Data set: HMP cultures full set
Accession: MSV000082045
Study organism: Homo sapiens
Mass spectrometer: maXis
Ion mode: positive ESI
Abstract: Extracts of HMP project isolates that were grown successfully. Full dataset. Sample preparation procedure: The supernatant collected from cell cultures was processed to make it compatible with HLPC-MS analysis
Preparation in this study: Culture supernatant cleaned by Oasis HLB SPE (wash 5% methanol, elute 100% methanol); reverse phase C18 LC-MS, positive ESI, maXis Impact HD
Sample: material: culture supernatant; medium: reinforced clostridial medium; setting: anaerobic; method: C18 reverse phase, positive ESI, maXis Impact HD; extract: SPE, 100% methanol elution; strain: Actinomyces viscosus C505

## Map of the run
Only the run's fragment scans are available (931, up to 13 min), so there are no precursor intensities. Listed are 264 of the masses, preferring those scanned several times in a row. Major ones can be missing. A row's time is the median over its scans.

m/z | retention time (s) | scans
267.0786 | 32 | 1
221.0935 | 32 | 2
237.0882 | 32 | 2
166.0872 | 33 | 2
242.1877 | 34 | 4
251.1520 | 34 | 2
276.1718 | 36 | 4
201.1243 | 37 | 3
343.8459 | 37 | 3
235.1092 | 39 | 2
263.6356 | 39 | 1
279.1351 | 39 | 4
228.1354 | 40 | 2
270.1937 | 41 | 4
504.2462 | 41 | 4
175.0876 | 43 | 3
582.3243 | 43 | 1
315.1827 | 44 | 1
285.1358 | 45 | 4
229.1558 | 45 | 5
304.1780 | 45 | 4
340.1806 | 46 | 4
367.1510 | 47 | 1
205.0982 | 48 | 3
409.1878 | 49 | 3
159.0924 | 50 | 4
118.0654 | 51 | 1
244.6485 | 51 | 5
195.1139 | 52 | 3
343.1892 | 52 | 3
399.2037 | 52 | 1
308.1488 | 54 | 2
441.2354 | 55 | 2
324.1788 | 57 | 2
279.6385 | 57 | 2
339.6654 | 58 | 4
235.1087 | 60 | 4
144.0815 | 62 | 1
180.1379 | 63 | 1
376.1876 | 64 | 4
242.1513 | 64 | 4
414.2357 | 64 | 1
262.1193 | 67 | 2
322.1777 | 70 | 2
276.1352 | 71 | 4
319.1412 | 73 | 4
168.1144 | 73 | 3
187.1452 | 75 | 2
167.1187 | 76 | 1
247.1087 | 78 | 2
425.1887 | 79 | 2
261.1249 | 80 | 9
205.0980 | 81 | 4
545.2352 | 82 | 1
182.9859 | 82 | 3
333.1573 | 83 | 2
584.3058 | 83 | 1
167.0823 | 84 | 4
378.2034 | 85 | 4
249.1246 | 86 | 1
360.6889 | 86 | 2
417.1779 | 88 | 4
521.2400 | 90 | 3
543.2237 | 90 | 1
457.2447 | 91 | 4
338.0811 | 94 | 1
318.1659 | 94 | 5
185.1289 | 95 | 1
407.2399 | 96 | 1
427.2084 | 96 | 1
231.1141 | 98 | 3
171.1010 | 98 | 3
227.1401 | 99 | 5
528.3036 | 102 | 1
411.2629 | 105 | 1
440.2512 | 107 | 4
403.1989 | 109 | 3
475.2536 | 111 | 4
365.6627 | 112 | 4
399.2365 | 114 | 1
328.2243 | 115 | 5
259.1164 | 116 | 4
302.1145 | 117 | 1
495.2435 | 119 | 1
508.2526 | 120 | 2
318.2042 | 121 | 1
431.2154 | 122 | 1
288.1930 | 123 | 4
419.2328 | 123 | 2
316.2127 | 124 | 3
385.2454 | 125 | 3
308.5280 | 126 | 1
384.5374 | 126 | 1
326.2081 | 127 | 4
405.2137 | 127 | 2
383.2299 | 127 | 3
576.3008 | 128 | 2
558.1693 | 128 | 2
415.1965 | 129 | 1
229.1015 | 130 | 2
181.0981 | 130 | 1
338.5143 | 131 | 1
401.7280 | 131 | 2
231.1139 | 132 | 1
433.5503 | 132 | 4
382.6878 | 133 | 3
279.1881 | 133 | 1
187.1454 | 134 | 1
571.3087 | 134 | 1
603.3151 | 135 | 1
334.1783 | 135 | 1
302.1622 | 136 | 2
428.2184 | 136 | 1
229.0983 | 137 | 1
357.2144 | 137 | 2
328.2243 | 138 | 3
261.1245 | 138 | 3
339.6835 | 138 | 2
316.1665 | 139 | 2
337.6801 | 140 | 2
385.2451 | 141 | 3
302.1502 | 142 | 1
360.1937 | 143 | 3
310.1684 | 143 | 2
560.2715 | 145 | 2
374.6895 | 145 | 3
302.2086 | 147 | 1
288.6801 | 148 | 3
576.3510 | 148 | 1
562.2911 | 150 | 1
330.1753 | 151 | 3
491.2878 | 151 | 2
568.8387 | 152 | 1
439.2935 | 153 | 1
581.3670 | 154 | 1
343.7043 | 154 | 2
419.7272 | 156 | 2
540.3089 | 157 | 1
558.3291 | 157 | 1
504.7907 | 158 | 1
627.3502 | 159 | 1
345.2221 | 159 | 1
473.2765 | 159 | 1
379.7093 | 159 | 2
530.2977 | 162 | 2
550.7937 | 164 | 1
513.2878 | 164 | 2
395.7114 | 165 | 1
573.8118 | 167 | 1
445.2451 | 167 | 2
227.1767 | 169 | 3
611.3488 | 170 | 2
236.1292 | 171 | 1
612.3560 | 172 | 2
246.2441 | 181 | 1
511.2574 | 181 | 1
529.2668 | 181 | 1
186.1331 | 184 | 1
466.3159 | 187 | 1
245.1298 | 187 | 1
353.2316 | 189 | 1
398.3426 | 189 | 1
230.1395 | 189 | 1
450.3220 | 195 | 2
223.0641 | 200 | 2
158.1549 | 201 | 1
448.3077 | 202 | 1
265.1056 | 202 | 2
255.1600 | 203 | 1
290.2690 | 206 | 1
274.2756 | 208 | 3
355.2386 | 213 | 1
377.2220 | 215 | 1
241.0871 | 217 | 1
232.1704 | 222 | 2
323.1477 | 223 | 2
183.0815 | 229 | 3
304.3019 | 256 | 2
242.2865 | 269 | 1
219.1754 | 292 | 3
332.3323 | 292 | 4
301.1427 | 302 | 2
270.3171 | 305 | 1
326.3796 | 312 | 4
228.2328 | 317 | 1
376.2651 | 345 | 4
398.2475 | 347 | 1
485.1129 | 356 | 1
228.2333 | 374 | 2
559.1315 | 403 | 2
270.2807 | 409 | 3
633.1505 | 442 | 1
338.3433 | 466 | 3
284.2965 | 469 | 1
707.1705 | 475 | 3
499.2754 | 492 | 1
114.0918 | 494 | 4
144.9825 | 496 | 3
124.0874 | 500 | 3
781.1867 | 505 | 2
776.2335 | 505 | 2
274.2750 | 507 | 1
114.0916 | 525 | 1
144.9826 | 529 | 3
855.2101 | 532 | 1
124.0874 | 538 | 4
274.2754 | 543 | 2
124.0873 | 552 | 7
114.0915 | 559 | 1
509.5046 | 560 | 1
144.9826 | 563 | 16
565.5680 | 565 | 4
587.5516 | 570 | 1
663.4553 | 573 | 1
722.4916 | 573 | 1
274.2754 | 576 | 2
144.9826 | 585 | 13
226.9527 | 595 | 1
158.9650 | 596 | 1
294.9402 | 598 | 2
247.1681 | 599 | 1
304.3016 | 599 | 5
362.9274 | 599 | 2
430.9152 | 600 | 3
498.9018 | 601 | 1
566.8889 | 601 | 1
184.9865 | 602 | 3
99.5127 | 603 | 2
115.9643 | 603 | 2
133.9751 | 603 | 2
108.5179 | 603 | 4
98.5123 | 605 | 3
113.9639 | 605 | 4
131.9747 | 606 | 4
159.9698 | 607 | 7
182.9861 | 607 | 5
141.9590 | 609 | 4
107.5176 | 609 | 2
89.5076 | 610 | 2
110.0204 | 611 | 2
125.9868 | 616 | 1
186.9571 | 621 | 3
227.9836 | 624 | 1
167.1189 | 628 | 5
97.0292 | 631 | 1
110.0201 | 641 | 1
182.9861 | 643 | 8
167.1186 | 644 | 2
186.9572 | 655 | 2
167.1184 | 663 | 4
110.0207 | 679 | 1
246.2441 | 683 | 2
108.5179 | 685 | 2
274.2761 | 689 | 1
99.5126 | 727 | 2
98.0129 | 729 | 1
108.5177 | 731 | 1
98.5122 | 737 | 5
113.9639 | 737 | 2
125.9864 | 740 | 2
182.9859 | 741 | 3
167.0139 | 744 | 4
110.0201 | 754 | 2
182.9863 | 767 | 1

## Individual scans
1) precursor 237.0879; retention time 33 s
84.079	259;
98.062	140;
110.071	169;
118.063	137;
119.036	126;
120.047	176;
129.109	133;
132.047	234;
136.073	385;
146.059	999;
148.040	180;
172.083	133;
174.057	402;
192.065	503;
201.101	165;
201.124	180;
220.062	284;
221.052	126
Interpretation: Tentatively Formylkynurenine, NC(CC(=O)c1ccccc1NC=O)C(=O)O (C11H12N2O4, [M+H]+).

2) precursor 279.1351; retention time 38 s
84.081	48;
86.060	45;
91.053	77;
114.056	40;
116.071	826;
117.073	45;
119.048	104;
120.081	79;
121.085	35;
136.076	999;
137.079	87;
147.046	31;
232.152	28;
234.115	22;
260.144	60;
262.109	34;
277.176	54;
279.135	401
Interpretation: [M+H]+ of tyrosyl-proline (C14H18N2O4); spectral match. NC(Cc1ccc(O)cc1)C(=O)N1CCCC1C(=O)O.
Peaks:
- 84.081: C5H10N+
- 91.053: C7H7+ benzyl/tropylium
- 114.056: C5H8NO2+ (piece *N1CCCC1C(=O)O)
- 116.071: C5H10NO2+ (piece *N1CCCC1C(=O)O)
- 119.048: C8H7O+
- 120.081: C8H10N+ phenylalanine immonium
- 136.076: C8H10NO+ tyrosine immonium
- 279.135: C14H19N2O4+ (precursor)

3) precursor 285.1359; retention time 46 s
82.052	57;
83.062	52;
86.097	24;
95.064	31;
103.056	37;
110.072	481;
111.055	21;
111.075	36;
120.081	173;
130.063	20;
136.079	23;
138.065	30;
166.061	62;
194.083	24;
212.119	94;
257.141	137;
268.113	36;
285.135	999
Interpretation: [M+H]+ of C15H16N4O2; a weak lead is CYCLO(-HIS-PHE), O=C1NC(Cc2cnc[nH]2)C(=O)NC1Cc1ccccc1 or something close to it. (p = 0.69). Likely class: Carboxylic acids and derivatives.
Peaks:
- 86.097: C5H12N+
- 110.072: C5H8N3+
- 111.055: C5H7N2O+
- 120.081: C8H10N+
- 138.065: C6H8N3O+
- 166.061: C7H8N3O2+
- 257.141: C14H17N4O+
- 285.135: C15H17N4O2+ (precursor)

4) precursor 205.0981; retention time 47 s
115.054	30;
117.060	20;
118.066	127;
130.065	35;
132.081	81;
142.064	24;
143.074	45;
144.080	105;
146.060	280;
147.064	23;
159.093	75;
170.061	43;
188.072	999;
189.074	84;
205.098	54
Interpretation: Tryptophan, C11H12N2O2, [M+H]+, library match (level 2). SMILES NC(Cc1c[nH]c2ccccc12)C(=O)O Alternative with the same formula: O=C(O)CNCc1c[nH]c2ccccc12.
Peaks:
- 115.054: C9H7+
- 118.066: C8H8N+
- 130.065: C9H8N+
- 132.081: C9H10N+
- 142.064: C10H8N+
- 144.080: C10H10N+
- 146.060: C9H8NO+
- 170.061: C11H8NO+
- 205.098: C11H13N2O2+ (precursor)

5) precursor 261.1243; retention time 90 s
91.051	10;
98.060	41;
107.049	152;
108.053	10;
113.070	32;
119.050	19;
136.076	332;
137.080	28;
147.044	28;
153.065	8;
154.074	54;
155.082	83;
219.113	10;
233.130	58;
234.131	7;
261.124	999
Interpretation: Formula C14H16N2O3, ion [M+H]+. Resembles cyclo(tyrosyl-prolyl) (O=C1C(Cc2ccc(O)cc2)N=C(O)C2CCCN12) but not peak for peak; possibly an isomer.
Peaks:
- 98.060: C5H8NO+
- 107.049: C7H7O+
- 113.070: C5H9N2O+
- 119.050: C8H7O+
- 136.076: C8H10NO+
- 147.044: C9H7O2+
- 153.065: C7H9N2O2+
- 154.074: C7H10N2O2+•
- 155.082: C7H11N2O2+
- 261.124: C14H17N2O3+ (precursor)

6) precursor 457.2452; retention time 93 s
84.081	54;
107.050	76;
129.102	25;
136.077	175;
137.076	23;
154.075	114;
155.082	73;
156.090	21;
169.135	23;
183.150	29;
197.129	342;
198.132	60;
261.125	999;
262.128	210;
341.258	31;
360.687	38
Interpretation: [M+H]+ of C24H32N4O5; a weak lead is Mabetailiamide, CC(C)C1NC(=O)C2CCCN2C(=O)C(Cc2ccc(O)cc2)NC(=O)C2CCCN2C1=O or something close to it. (p = 0.58). Likely class: Carboxylic acids and derivatives.
Peaks:
- 84.081: C5H10N+
- 155.082: C7H11N2O2+
- 197.129: C10H17N2O2+

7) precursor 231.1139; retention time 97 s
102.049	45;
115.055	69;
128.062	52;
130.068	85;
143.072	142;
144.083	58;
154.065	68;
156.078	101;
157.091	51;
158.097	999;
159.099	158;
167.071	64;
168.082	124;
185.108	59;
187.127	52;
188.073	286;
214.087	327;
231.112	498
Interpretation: Likely Tetrahydroharman-3-carboxylic acid, CC1NC(C(=O)O)Cc2c1[nH]c1ccccc21 (C13H14N2O2, [M+H]+). (p = 0.81).
Candidates for C13H14N2O2 [M+H]+, with the chance of each:
- Tetrahydroharman-3-carboxylic acid, CC1NC(C(=O)O)Cc2c1[nH]c1ccccc21 81%
- not listed 19%
Peaks:
- 115.055: C9H7+
- 143.072: C10H9N+•
- 154.065: C11H8N+
- 158.097: C11H12N+
- 168.082: C12H10N+
- 214.087: C13H12NO2+
- 231.112: C13H15N2O2+ (precursor)

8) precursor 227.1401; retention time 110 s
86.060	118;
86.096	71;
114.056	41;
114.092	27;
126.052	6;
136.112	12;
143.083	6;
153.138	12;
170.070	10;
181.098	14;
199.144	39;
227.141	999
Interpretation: [M+H]+, C11H18N2O3, CC(C)CC1NC(=O)C2CC(O)CN2C1=O, cyclo(L-Leu-L-4-Hyp) [level 2] Isomers are not excluded.
Peaks:
- 86.060: C4H8NO+
- 86.096: C5H12N+
- 114.092: C6H12NO+
- 136.112: C9H14N+
- 153.138: C9H17N2+
- 199.144: C10H19N2O2+
- 227.141: C11H19N2O3+ (precursor)

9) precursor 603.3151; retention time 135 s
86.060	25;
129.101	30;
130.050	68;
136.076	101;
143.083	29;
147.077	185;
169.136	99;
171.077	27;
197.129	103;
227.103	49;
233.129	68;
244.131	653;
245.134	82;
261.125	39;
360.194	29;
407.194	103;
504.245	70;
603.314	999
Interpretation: [M+H]+ of C29H42N6O8; probably CC(C)C(N)C(=O)N1CCCC1C(=O)NC(Cc1ccc(O)cc1)C(=O)N1CCCC1C(=O)NC(CCC(N)=O)C(=O)O or a near isomer. (p = 0.76).
Peaks:
- 129.101: C6H13N2O+
- 130.050: C5H8NO3+
- 136.076: C8H10NO+
- 147.077: C5H11N2O3+
- 197.129: C10H17N2O2+
- 233.129: C13H17N2O2+
- 360.194: C24H26NO2+
- 504.245: C24H34N5O7+
- 603.314: C29H43N6O8+ (precursor)

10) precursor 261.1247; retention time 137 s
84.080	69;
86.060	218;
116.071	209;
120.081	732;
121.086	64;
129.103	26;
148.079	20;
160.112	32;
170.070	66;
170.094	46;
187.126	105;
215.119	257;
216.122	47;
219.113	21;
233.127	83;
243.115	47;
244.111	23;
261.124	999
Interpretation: [M+H]+ of C14H16N2O3; probably cyclo(-L-Phe-D-6-Hyp), O=C1C(Cc2ccccc2)N=C(O)C2(O)CCCN12 or a near isomer. (p = 0.71).
Peaks:
- 84.080: C5H10N+
- 86.060: C4H8NO+
- 116.071: C5H10NO2+
- 120.081: C8H10N+
- 160.112: C11H14N+
- 215.119: C13H15N2O+
- 233.127: C13H17N2O2+
- 261.124: C14H17N2O3+ (precursor)

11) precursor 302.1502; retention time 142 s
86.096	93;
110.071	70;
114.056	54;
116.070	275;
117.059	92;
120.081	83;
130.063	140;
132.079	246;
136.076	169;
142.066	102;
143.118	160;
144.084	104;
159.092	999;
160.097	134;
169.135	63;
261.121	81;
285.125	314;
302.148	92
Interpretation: [M+H]+ of C16H19N3O3: trp-pro, NC(Cc1c[nH]c2ccccc12)C(=O)N1CCCC1C(=O)O, or an isomer much like it. (p = 0.92).
Peaks:
- 86.096: C5H12N+
- 110.071: C5H8N3+
- 116.070: C5H10NO2+
- 120.081: C8H10N+
- 132.079: C9H10N+
- 136.076: C8H10NO+
- 143.118: C7H15N2O+
- 159.092: C10H11N2+
- 261.121: C14H17N2O3+
- 302.148: C16H20N3O3+ (precursor)

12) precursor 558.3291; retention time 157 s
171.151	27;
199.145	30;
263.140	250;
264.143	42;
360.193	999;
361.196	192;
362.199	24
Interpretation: [M+H]+ of C29H43N5O6; probably CC(C)C(N)C(=O)NC(C(=O)N1CCCC1C(=O)N1CCCC1C(=O)NC(Cc1ccccc1)C(=O)O)C(C)C or a near isomer. (p = 0.78).
Peaks:
- 263.140: C14H19N2O3+
- 360.193: C19H26N3O4+

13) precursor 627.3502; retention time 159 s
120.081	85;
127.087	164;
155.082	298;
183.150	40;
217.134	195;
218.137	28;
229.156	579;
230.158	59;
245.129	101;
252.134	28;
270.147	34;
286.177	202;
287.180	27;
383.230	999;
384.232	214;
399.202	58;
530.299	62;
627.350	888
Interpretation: [M+H]+ of C32H46N6O7; probably Isoleucine, L-prolyl-phenylalanyl-prolylglycyl-prolyl-, CCC(C)C(NC(=O)C1CCCN1C(=O)CNC(=O)C1CCCN1C(=O)C(Cc1ccccc1)NC(=O)C1CCCN1)C(=O)O or a near isomer. (p = 0.71).
Peaks:
- 120.081: C8H10N+
- 127.087: C6H11N2O+
- 155.082: C7H11N2O2+
- 217.134: C13H17N2O+
- 229.156: C11H21N2O3+
- 245.129: C14H17N2O2+
- 399.202: C21H27N4O4+
- 627.350: C32H47N6O7+ (precursor)

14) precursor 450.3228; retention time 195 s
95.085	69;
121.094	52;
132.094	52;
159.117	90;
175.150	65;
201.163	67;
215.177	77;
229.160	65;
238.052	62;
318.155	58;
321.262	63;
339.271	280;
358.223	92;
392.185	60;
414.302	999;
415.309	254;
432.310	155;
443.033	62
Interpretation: [M+H]+ of C26H43NO5; probably glycodeoxycholic acid, CC(CCC(=O)NCC(=O)O)C1CCC2C3CCC4CC(O)CCC4(C)C3CC(O)C12C or a near isomer. (p = 0.89). Likely class: Steroids and steroid derivatives.
Candidates for C26H43NO5 [M+H]+, with the chance of each:
- glycodeoxycholic acid, CC(CCC(=O)NCC(=O)O)C1CCC2C3CCC4CC(O)CCC4(C)C3CC(O)C12C 34%
- not listed 66%
Peaks:
- 95.085: C7H11+
- 159.117: C12H15+
- 201.163: C15H21+
- 229.160: C16H21O+
- 321.262: C17H37O5+
- 414.302: C26H40NO3+
- 415.309: C26H41NO3+•
- 432.310: C26H42NO4+

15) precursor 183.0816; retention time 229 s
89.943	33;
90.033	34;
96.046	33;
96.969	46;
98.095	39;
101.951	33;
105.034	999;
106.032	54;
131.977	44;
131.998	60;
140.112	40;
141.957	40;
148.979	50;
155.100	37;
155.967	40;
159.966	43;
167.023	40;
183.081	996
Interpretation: Likely Benzophenone, O=C(c1ccccc1)c1ccccc1 (C13H10O, [M+H]+). (p = 0.86). Likely class: Benzene and substituted derivatives. This scan alone may not settle the call.
Candidates for C13H10O [M+H]+, with the chance of each:
- Benzophenone, O=C(c1ccccc1)c1ccccc1 86%
- not listed 14%
Peaks:
- 105.034: C7H5O+ benzoyl
- 183.081: C13H11O+ (precursor)

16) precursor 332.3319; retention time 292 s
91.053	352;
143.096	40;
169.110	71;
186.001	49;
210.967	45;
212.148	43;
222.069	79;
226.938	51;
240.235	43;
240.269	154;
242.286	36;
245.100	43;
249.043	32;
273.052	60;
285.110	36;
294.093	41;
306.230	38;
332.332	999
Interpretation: [M]+ of C23H42N; a weak lead is Benzyl-dimethyl-tetradecylammonium, CCCCCCCCCCCCCC[N+](C)(C)Cc1ccccc1 or something close to it.

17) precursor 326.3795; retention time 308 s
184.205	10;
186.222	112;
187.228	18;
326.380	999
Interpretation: [M]+ of C22H48N: Didecyl-dimethylammonium, CCCCCCCCCC[N+](C)(C)CCCCCCCCCC, or an isomer much like it. (p = 0.96). Likely class: Organonitrogen compounds.
Peaks:
- 184.205: C12H26N+
- 186.222: C12H28N+
- 326.380: C22H48N+ (precursor)

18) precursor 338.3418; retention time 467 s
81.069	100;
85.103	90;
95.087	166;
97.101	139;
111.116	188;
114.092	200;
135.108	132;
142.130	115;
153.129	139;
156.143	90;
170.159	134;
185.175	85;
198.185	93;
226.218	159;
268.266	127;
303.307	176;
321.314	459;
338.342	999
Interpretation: Likely the lipid FA 22:1 amide (C22H43NO, [M+H]+).

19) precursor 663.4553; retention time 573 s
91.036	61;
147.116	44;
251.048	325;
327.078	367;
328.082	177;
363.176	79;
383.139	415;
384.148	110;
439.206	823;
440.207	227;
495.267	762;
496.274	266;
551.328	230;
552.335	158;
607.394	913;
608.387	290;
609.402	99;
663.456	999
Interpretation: Likely Tris(2,4-di-tert-butylphenyl)phosphate, CC(C)(C)c1ccc(OP(=O)(Oc2ccc(C(C)(C)C)cc2C(C)(C)C)Oc2ccc(C(C)(C)C)cc2C(C)(C)C)c(C(C)(C)C)c1 (C42H63O4P, [M+H]+). (p = 0.80). Likely class: Organic phosphoric acids and derivatives.
Candidates for C42H63O4P [M+H]+, with the chance of each:
- Tris(2,4-di-tert-butylphenyl)phosphate, CC(C)(C)c1ccc(OP(=O)(Oc2ccc(C(C)(C)C)cc2C(C)(C)C)Oc2ccc(C(C)(C)C)cc2C(C)(C)C)c(C(C)(C)C)c1 80%
- not listed 20%
Peaks:
- 147.116: C11H15+
- 383.139: C22H24O4P+
- 384.148: C22H25O4P+•
- 495.267: C30H40O4P+
- 496.274: C30H41O4P+•
- 551.328: C34H48O4P+
- 552.335: C34H49O4P+•
- 609.402: C38H58O4P+
- 663.456: C42H64O4P+ (precursor)

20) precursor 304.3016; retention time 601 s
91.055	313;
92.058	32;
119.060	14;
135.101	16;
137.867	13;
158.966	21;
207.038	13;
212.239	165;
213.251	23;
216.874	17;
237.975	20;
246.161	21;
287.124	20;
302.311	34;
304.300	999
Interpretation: [M]+ of C21H38N: Benzododecinium, CCCCCCCCCCCC[N+](C)(C)Cc1ccccc1, or an isomer much like it. This scan alone may not settle the call. (p = 0.91).
Peaks:
- 91.055: C7H7+
- 304.300: C21H38N+ (precursor)

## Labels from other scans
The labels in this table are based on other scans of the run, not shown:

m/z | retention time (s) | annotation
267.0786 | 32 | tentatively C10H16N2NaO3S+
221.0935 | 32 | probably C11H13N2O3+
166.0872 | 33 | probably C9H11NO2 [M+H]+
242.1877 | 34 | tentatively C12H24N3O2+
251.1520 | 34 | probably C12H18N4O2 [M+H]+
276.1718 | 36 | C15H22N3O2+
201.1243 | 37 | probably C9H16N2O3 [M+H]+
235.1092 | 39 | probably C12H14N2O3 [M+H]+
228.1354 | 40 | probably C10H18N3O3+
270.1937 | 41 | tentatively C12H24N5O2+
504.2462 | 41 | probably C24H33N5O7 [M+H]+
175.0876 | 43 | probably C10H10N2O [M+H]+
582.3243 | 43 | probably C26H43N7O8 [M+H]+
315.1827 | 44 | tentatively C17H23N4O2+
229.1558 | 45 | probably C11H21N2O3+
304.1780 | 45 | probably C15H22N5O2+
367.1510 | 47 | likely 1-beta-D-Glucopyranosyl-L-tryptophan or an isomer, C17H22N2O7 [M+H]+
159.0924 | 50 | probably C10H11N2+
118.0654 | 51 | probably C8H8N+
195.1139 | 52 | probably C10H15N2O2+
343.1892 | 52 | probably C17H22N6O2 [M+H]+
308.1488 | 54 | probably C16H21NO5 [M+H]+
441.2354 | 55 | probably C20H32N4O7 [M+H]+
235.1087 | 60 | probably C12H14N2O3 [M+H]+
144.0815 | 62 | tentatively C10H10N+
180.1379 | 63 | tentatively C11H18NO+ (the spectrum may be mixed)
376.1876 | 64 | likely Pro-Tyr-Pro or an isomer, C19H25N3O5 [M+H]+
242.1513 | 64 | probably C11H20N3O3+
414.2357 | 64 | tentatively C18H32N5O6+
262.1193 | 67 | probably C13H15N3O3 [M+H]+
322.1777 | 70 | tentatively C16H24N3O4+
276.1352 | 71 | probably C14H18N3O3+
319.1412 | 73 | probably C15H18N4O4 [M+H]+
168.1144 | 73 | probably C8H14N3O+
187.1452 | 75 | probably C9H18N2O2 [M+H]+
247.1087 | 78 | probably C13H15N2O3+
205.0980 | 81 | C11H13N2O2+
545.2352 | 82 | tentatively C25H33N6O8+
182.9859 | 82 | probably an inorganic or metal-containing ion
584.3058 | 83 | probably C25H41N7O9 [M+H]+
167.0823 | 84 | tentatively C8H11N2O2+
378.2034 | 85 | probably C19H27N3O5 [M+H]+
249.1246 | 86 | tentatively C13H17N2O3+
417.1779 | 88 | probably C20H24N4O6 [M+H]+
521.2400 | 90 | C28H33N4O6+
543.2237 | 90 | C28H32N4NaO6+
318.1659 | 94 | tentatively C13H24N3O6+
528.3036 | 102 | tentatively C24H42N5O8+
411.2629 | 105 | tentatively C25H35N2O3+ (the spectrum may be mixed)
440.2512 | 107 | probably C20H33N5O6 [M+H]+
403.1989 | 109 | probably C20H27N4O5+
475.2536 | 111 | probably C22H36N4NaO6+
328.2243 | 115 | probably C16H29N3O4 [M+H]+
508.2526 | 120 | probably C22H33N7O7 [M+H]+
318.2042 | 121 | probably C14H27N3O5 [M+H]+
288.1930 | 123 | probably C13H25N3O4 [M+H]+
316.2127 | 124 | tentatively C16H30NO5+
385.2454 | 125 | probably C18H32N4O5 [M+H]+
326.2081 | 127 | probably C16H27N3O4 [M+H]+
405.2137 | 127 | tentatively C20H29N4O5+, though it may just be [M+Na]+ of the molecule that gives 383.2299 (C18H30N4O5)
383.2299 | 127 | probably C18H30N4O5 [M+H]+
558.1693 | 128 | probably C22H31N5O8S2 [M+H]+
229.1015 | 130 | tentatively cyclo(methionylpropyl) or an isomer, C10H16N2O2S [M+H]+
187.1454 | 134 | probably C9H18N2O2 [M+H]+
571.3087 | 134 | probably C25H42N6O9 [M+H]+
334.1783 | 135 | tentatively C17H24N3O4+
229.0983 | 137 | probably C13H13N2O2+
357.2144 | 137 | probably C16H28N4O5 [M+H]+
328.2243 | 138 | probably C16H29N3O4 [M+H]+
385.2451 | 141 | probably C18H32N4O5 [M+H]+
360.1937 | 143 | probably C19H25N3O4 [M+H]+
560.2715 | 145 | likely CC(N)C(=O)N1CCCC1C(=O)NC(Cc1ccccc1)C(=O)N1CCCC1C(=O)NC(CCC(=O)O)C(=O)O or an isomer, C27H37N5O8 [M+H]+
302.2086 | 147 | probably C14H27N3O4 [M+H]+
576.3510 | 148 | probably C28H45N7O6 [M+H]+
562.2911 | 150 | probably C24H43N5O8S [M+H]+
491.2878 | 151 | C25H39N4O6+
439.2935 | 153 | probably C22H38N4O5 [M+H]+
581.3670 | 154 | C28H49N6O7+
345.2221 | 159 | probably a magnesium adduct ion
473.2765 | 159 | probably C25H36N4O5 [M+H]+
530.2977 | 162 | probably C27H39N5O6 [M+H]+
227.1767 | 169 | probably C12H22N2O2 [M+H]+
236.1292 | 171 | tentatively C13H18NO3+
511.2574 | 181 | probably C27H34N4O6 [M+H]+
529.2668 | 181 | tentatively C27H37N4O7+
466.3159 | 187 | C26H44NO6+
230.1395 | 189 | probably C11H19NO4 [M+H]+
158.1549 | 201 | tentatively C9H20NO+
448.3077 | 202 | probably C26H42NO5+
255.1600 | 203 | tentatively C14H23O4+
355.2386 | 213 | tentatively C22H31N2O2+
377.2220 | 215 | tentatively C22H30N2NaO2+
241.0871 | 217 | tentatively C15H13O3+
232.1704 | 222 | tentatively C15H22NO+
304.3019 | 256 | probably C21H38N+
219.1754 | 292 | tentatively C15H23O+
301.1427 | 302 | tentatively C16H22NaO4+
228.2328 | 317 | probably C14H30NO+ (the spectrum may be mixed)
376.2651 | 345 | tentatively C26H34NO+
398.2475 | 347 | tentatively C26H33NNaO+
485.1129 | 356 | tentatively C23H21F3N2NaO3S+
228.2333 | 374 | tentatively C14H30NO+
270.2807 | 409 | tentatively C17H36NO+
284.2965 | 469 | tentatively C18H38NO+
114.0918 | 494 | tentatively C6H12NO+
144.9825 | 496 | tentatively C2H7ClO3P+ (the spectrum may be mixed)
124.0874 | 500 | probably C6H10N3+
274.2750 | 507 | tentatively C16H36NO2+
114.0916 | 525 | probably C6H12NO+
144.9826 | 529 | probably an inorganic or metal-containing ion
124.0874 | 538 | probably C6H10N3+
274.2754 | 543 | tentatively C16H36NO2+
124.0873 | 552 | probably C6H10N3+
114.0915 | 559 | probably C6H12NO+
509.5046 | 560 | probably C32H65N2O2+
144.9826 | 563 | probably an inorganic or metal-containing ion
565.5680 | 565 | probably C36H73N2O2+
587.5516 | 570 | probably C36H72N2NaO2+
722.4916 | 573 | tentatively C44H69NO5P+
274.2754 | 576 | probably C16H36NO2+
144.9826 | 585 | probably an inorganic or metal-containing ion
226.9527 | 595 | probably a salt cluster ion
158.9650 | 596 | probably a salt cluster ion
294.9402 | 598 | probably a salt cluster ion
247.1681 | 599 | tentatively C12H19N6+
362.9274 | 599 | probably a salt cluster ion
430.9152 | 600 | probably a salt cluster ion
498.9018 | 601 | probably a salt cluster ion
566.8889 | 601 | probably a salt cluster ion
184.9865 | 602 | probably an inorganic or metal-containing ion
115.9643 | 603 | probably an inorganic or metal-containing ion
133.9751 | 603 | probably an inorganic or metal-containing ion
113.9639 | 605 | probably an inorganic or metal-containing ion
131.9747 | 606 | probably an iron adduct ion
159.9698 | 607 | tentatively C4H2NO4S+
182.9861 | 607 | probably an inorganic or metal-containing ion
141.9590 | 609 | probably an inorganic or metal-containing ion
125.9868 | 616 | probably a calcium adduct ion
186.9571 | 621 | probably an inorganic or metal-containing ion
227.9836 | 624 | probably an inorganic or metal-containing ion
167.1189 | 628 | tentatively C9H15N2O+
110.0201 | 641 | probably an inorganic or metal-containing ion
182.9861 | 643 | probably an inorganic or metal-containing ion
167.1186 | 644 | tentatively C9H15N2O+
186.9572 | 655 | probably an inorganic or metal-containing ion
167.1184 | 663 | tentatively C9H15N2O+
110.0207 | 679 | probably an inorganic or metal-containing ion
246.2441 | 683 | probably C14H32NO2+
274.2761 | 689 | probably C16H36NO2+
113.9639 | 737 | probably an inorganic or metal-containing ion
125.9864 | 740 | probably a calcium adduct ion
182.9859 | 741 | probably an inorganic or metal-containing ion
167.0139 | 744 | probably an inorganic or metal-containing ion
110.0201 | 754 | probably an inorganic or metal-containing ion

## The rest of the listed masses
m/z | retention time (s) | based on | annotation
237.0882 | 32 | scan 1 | tentatively Formylkynurenine, C11H12N2O4 [M+H]+
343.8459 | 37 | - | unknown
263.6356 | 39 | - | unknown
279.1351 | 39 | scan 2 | putatively tyrosyl-proline, C14H18N2O4 [M+H]+
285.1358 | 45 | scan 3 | tentatively CYCLO(-HIS-PHE) or an isomer, C15H16N4O2 [M+H]+
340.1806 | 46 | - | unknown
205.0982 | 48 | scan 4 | putatively Tryptophan or an isomer, C11H12N2O2 [M+H]+
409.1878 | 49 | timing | probably [2M+H]+ of the molecule that gives 205.0982 (putatively Tryptophan or an isomer)
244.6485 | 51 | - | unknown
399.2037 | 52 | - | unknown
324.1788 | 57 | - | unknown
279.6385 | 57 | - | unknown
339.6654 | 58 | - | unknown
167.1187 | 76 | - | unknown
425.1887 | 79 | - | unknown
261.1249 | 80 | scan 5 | tentatively cyclo(tyrosyl-prolyl) or an isomer, C14H16N2O3 [M+H]+
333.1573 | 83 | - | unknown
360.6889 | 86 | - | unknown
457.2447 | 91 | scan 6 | tentatively Mabetailiamide or an isomer, C24H32N4O5 [M+H]+
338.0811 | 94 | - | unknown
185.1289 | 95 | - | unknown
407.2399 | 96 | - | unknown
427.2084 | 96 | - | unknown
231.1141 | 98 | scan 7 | likely Tetrahydroharman-3-carboxylic acid, C13H14N2O2 [M+H]+
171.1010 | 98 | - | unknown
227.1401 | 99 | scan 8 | putatively cyclo(L-Leu-L-4-Hyp) or an isomer, C11H18N2O3 [M+H]+
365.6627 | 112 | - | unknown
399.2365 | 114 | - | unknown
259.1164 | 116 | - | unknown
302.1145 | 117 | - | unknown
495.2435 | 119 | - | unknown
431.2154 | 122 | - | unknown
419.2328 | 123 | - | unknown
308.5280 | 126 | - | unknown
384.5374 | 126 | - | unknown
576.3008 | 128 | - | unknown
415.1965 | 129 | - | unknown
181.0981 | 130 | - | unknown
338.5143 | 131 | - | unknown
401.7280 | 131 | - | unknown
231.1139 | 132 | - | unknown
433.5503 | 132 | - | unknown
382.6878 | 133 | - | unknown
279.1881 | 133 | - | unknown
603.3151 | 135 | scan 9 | likely CC(C)C(N)C(=O)N1CCCC1C(=O)NC(Cc1ccc(O)cc1)C(=O)N1CCCC1C(=O)NC(CCC(N)=O)C(=O)O or an isomer, C29H42N6O8 [M+H]+
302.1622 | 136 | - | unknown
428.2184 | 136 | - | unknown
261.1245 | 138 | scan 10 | likely cyclo(-L-Phe-D-6-Hyp) or an isomer, C14H16N2O3 [M+H]+
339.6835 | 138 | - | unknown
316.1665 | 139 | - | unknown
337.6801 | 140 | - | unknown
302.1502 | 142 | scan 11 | trp-pro or an isomer, C16H19N3O3 [M+H]+
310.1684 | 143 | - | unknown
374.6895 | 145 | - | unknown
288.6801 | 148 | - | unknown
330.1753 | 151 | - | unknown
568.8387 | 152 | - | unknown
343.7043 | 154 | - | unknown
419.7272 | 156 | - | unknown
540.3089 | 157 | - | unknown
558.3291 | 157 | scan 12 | likely CC(C)C(N)C(=O)NC(C(=O)N1CCCC1C(=O)N1CCCC1C(=O)NC(Cc1ccccc1)C(=O)O)C(C)C or an isomer, C29H43N5O6 [M+H]+
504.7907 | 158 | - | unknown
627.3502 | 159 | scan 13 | likely Isoleucine, L-prolyl-phenylalanyl-prolylglycyl-prolyl- or an isomer, C32H46N6O7 [M+H]+
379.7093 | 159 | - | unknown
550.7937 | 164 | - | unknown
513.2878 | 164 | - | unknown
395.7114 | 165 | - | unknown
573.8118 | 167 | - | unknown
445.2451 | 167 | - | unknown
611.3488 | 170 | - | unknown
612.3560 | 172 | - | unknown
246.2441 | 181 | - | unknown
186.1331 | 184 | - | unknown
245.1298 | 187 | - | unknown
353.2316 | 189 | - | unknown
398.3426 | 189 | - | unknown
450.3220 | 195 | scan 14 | likely glycodeoxycholic acid or an isomer, C26H43NO5 [M+H]+
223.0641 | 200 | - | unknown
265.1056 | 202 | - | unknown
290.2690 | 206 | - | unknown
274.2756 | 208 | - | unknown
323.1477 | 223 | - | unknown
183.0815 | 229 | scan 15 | likely Benzophenone, C13H10O [M+H]+, usually a lab contaminant
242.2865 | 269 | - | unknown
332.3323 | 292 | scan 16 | tentatively Benzyl-dimethyl-tetradecylammonium or an isomer, C23H42N [M]+, usually a lab contaminant
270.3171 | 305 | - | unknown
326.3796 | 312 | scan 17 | Didecyl-dimethylammonium or an isomer, C22H48N [M]+, usually a lab contaminant
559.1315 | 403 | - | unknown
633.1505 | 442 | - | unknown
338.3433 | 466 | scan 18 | likely FA 22:1 amide, C22H43NO [M+H]+, usually a lab contaminant
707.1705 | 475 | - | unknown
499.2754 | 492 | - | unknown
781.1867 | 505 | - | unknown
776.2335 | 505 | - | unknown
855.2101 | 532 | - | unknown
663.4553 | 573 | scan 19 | likely Tris(2,4-di-tert-butylphenyl)phosphate, C42H63O4P [M+H]+, usually a lab contaminant
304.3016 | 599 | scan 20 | likely Benzododecinium or an isomer, C21H38N [M]+, usually a lab contaminant
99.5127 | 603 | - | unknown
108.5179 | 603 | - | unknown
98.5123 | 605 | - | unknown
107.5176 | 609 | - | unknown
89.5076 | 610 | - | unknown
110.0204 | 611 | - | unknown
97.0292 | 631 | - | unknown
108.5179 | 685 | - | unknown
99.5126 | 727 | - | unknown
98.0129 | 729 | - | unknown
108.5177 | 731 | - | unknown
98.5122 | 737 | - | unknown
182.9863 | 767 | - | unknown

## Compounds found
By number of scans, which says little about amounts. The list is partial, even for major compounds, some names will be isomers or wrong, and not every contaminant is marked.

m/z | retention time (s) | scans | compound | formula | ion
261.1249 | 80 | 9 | tentatively cyclo(tyrosyl-prolyl) or an isomer | C14H16N2O3 | [M+H]+
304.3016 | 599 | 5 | likely Benzododecinium or an isomer, usually a lab contaminant | C21H38N | [M]+
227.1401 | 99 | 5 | putatively cyclo(L-Leu-L-4-Hyp) or an isomer | C11H18N2O3 | [M+H]+
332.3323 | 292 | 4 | tentatively Benzyl-dimethyl-tetradecylammonium or an isomer, usually a lab contaminant | C23H42N | [M]+
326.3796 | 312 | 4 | Didecyl-dimethylammonium or an isomer, usually a lab contaminant | C22H48N | [M]+
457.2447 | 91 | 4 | tentatively Mabetailiamide or an isomer | C24H32N4O5 | [M+H]+
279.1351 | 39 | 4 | putatively tyrosyl-proline | C14H18N2O4 | [M+H]+
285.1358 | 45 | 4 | tentatively CYCLO(-HIS-PHE) or an isomer | C15H16N4O2 | [M+H]+
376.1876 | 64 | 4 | likely Pro-Tyr-Pro or an isomer | C19H25N3O5 | [M+H]+
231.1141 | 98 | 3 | likely Tetrahydroharman-3-carboxylic acid | C13H14N2O2 | [M+H]+
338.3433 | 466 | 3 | likely FA 22:1 amide, usually a lab contaminant | C22H43NO | [M+H]+
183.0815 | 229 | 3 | likely Benzophenone, usually a lab contaminant | C13H10O | [M+H]+
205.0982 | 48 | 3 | putatively Tryptophan or an isomer | C11H12N2O2 | [M+H]+
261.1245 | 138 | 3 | likely cyclo(-L-Phe-D-6-Hyp) or an isomer | C14H16N2O3 | [M+H]+
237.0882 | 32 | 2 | tentatively Formylkynurenine | C11H12N2O4 | [M+H]+
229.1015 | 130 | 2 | tentatively cyclo(methionylpropyl) or an isomer | C10H16N2O2S | [M+H]+
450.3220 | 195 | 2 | likely glycodeoxycholic acid or an isomer | C26H43NO5 | [M+H]+
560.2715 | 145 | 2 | likely CC(N)C(=O)N1CCCC1C(=O)NC(Cc1ccccc1)C(=O)N1CCCC1C(=O)NC(CCC(=O)O)C(=O)O or an isomer | C27H37N5O8 | [M+H]+
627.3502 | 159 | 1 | likely Isoleucine, L-prolyl-phenylalanyl-prolylglycyl-prolyl- or an isomer | C32H46N6O7 | [M+H]+
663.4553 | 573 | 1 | likely Tris(2,4-di-tert-butylphenyl)phosphate, usually a lab contaminant | C42H63O4P | [M+H]+
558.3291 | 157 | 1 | likely CC(C)C(N)C(=O)NC(C(=O)N1CCCC1C(=O)N1CCCC1C(=O)NC(Cc1ccccc1)C(=O)O)C(C)C or an isomer | C29H43N5O6 | [M+H]+
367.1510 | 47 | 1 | likely 1-beta-D-Glucopyranosyl-L-tryptophan or an isomer | C17H22N2O7 | [M+H]+
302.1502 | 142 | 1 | trp-pro or an isomer | C16H19N3O3 | [M+H]+
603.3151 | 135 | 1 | likely CC(C)C(N)C(=O)N1CCCC1C(=O)NC(Cc1ccc(O)cc1)C(=O)N1CCCC1C(=O)NC(CCC(N)=O)C(=O)O or an isomer | C29H42N6O8 | [M+H]+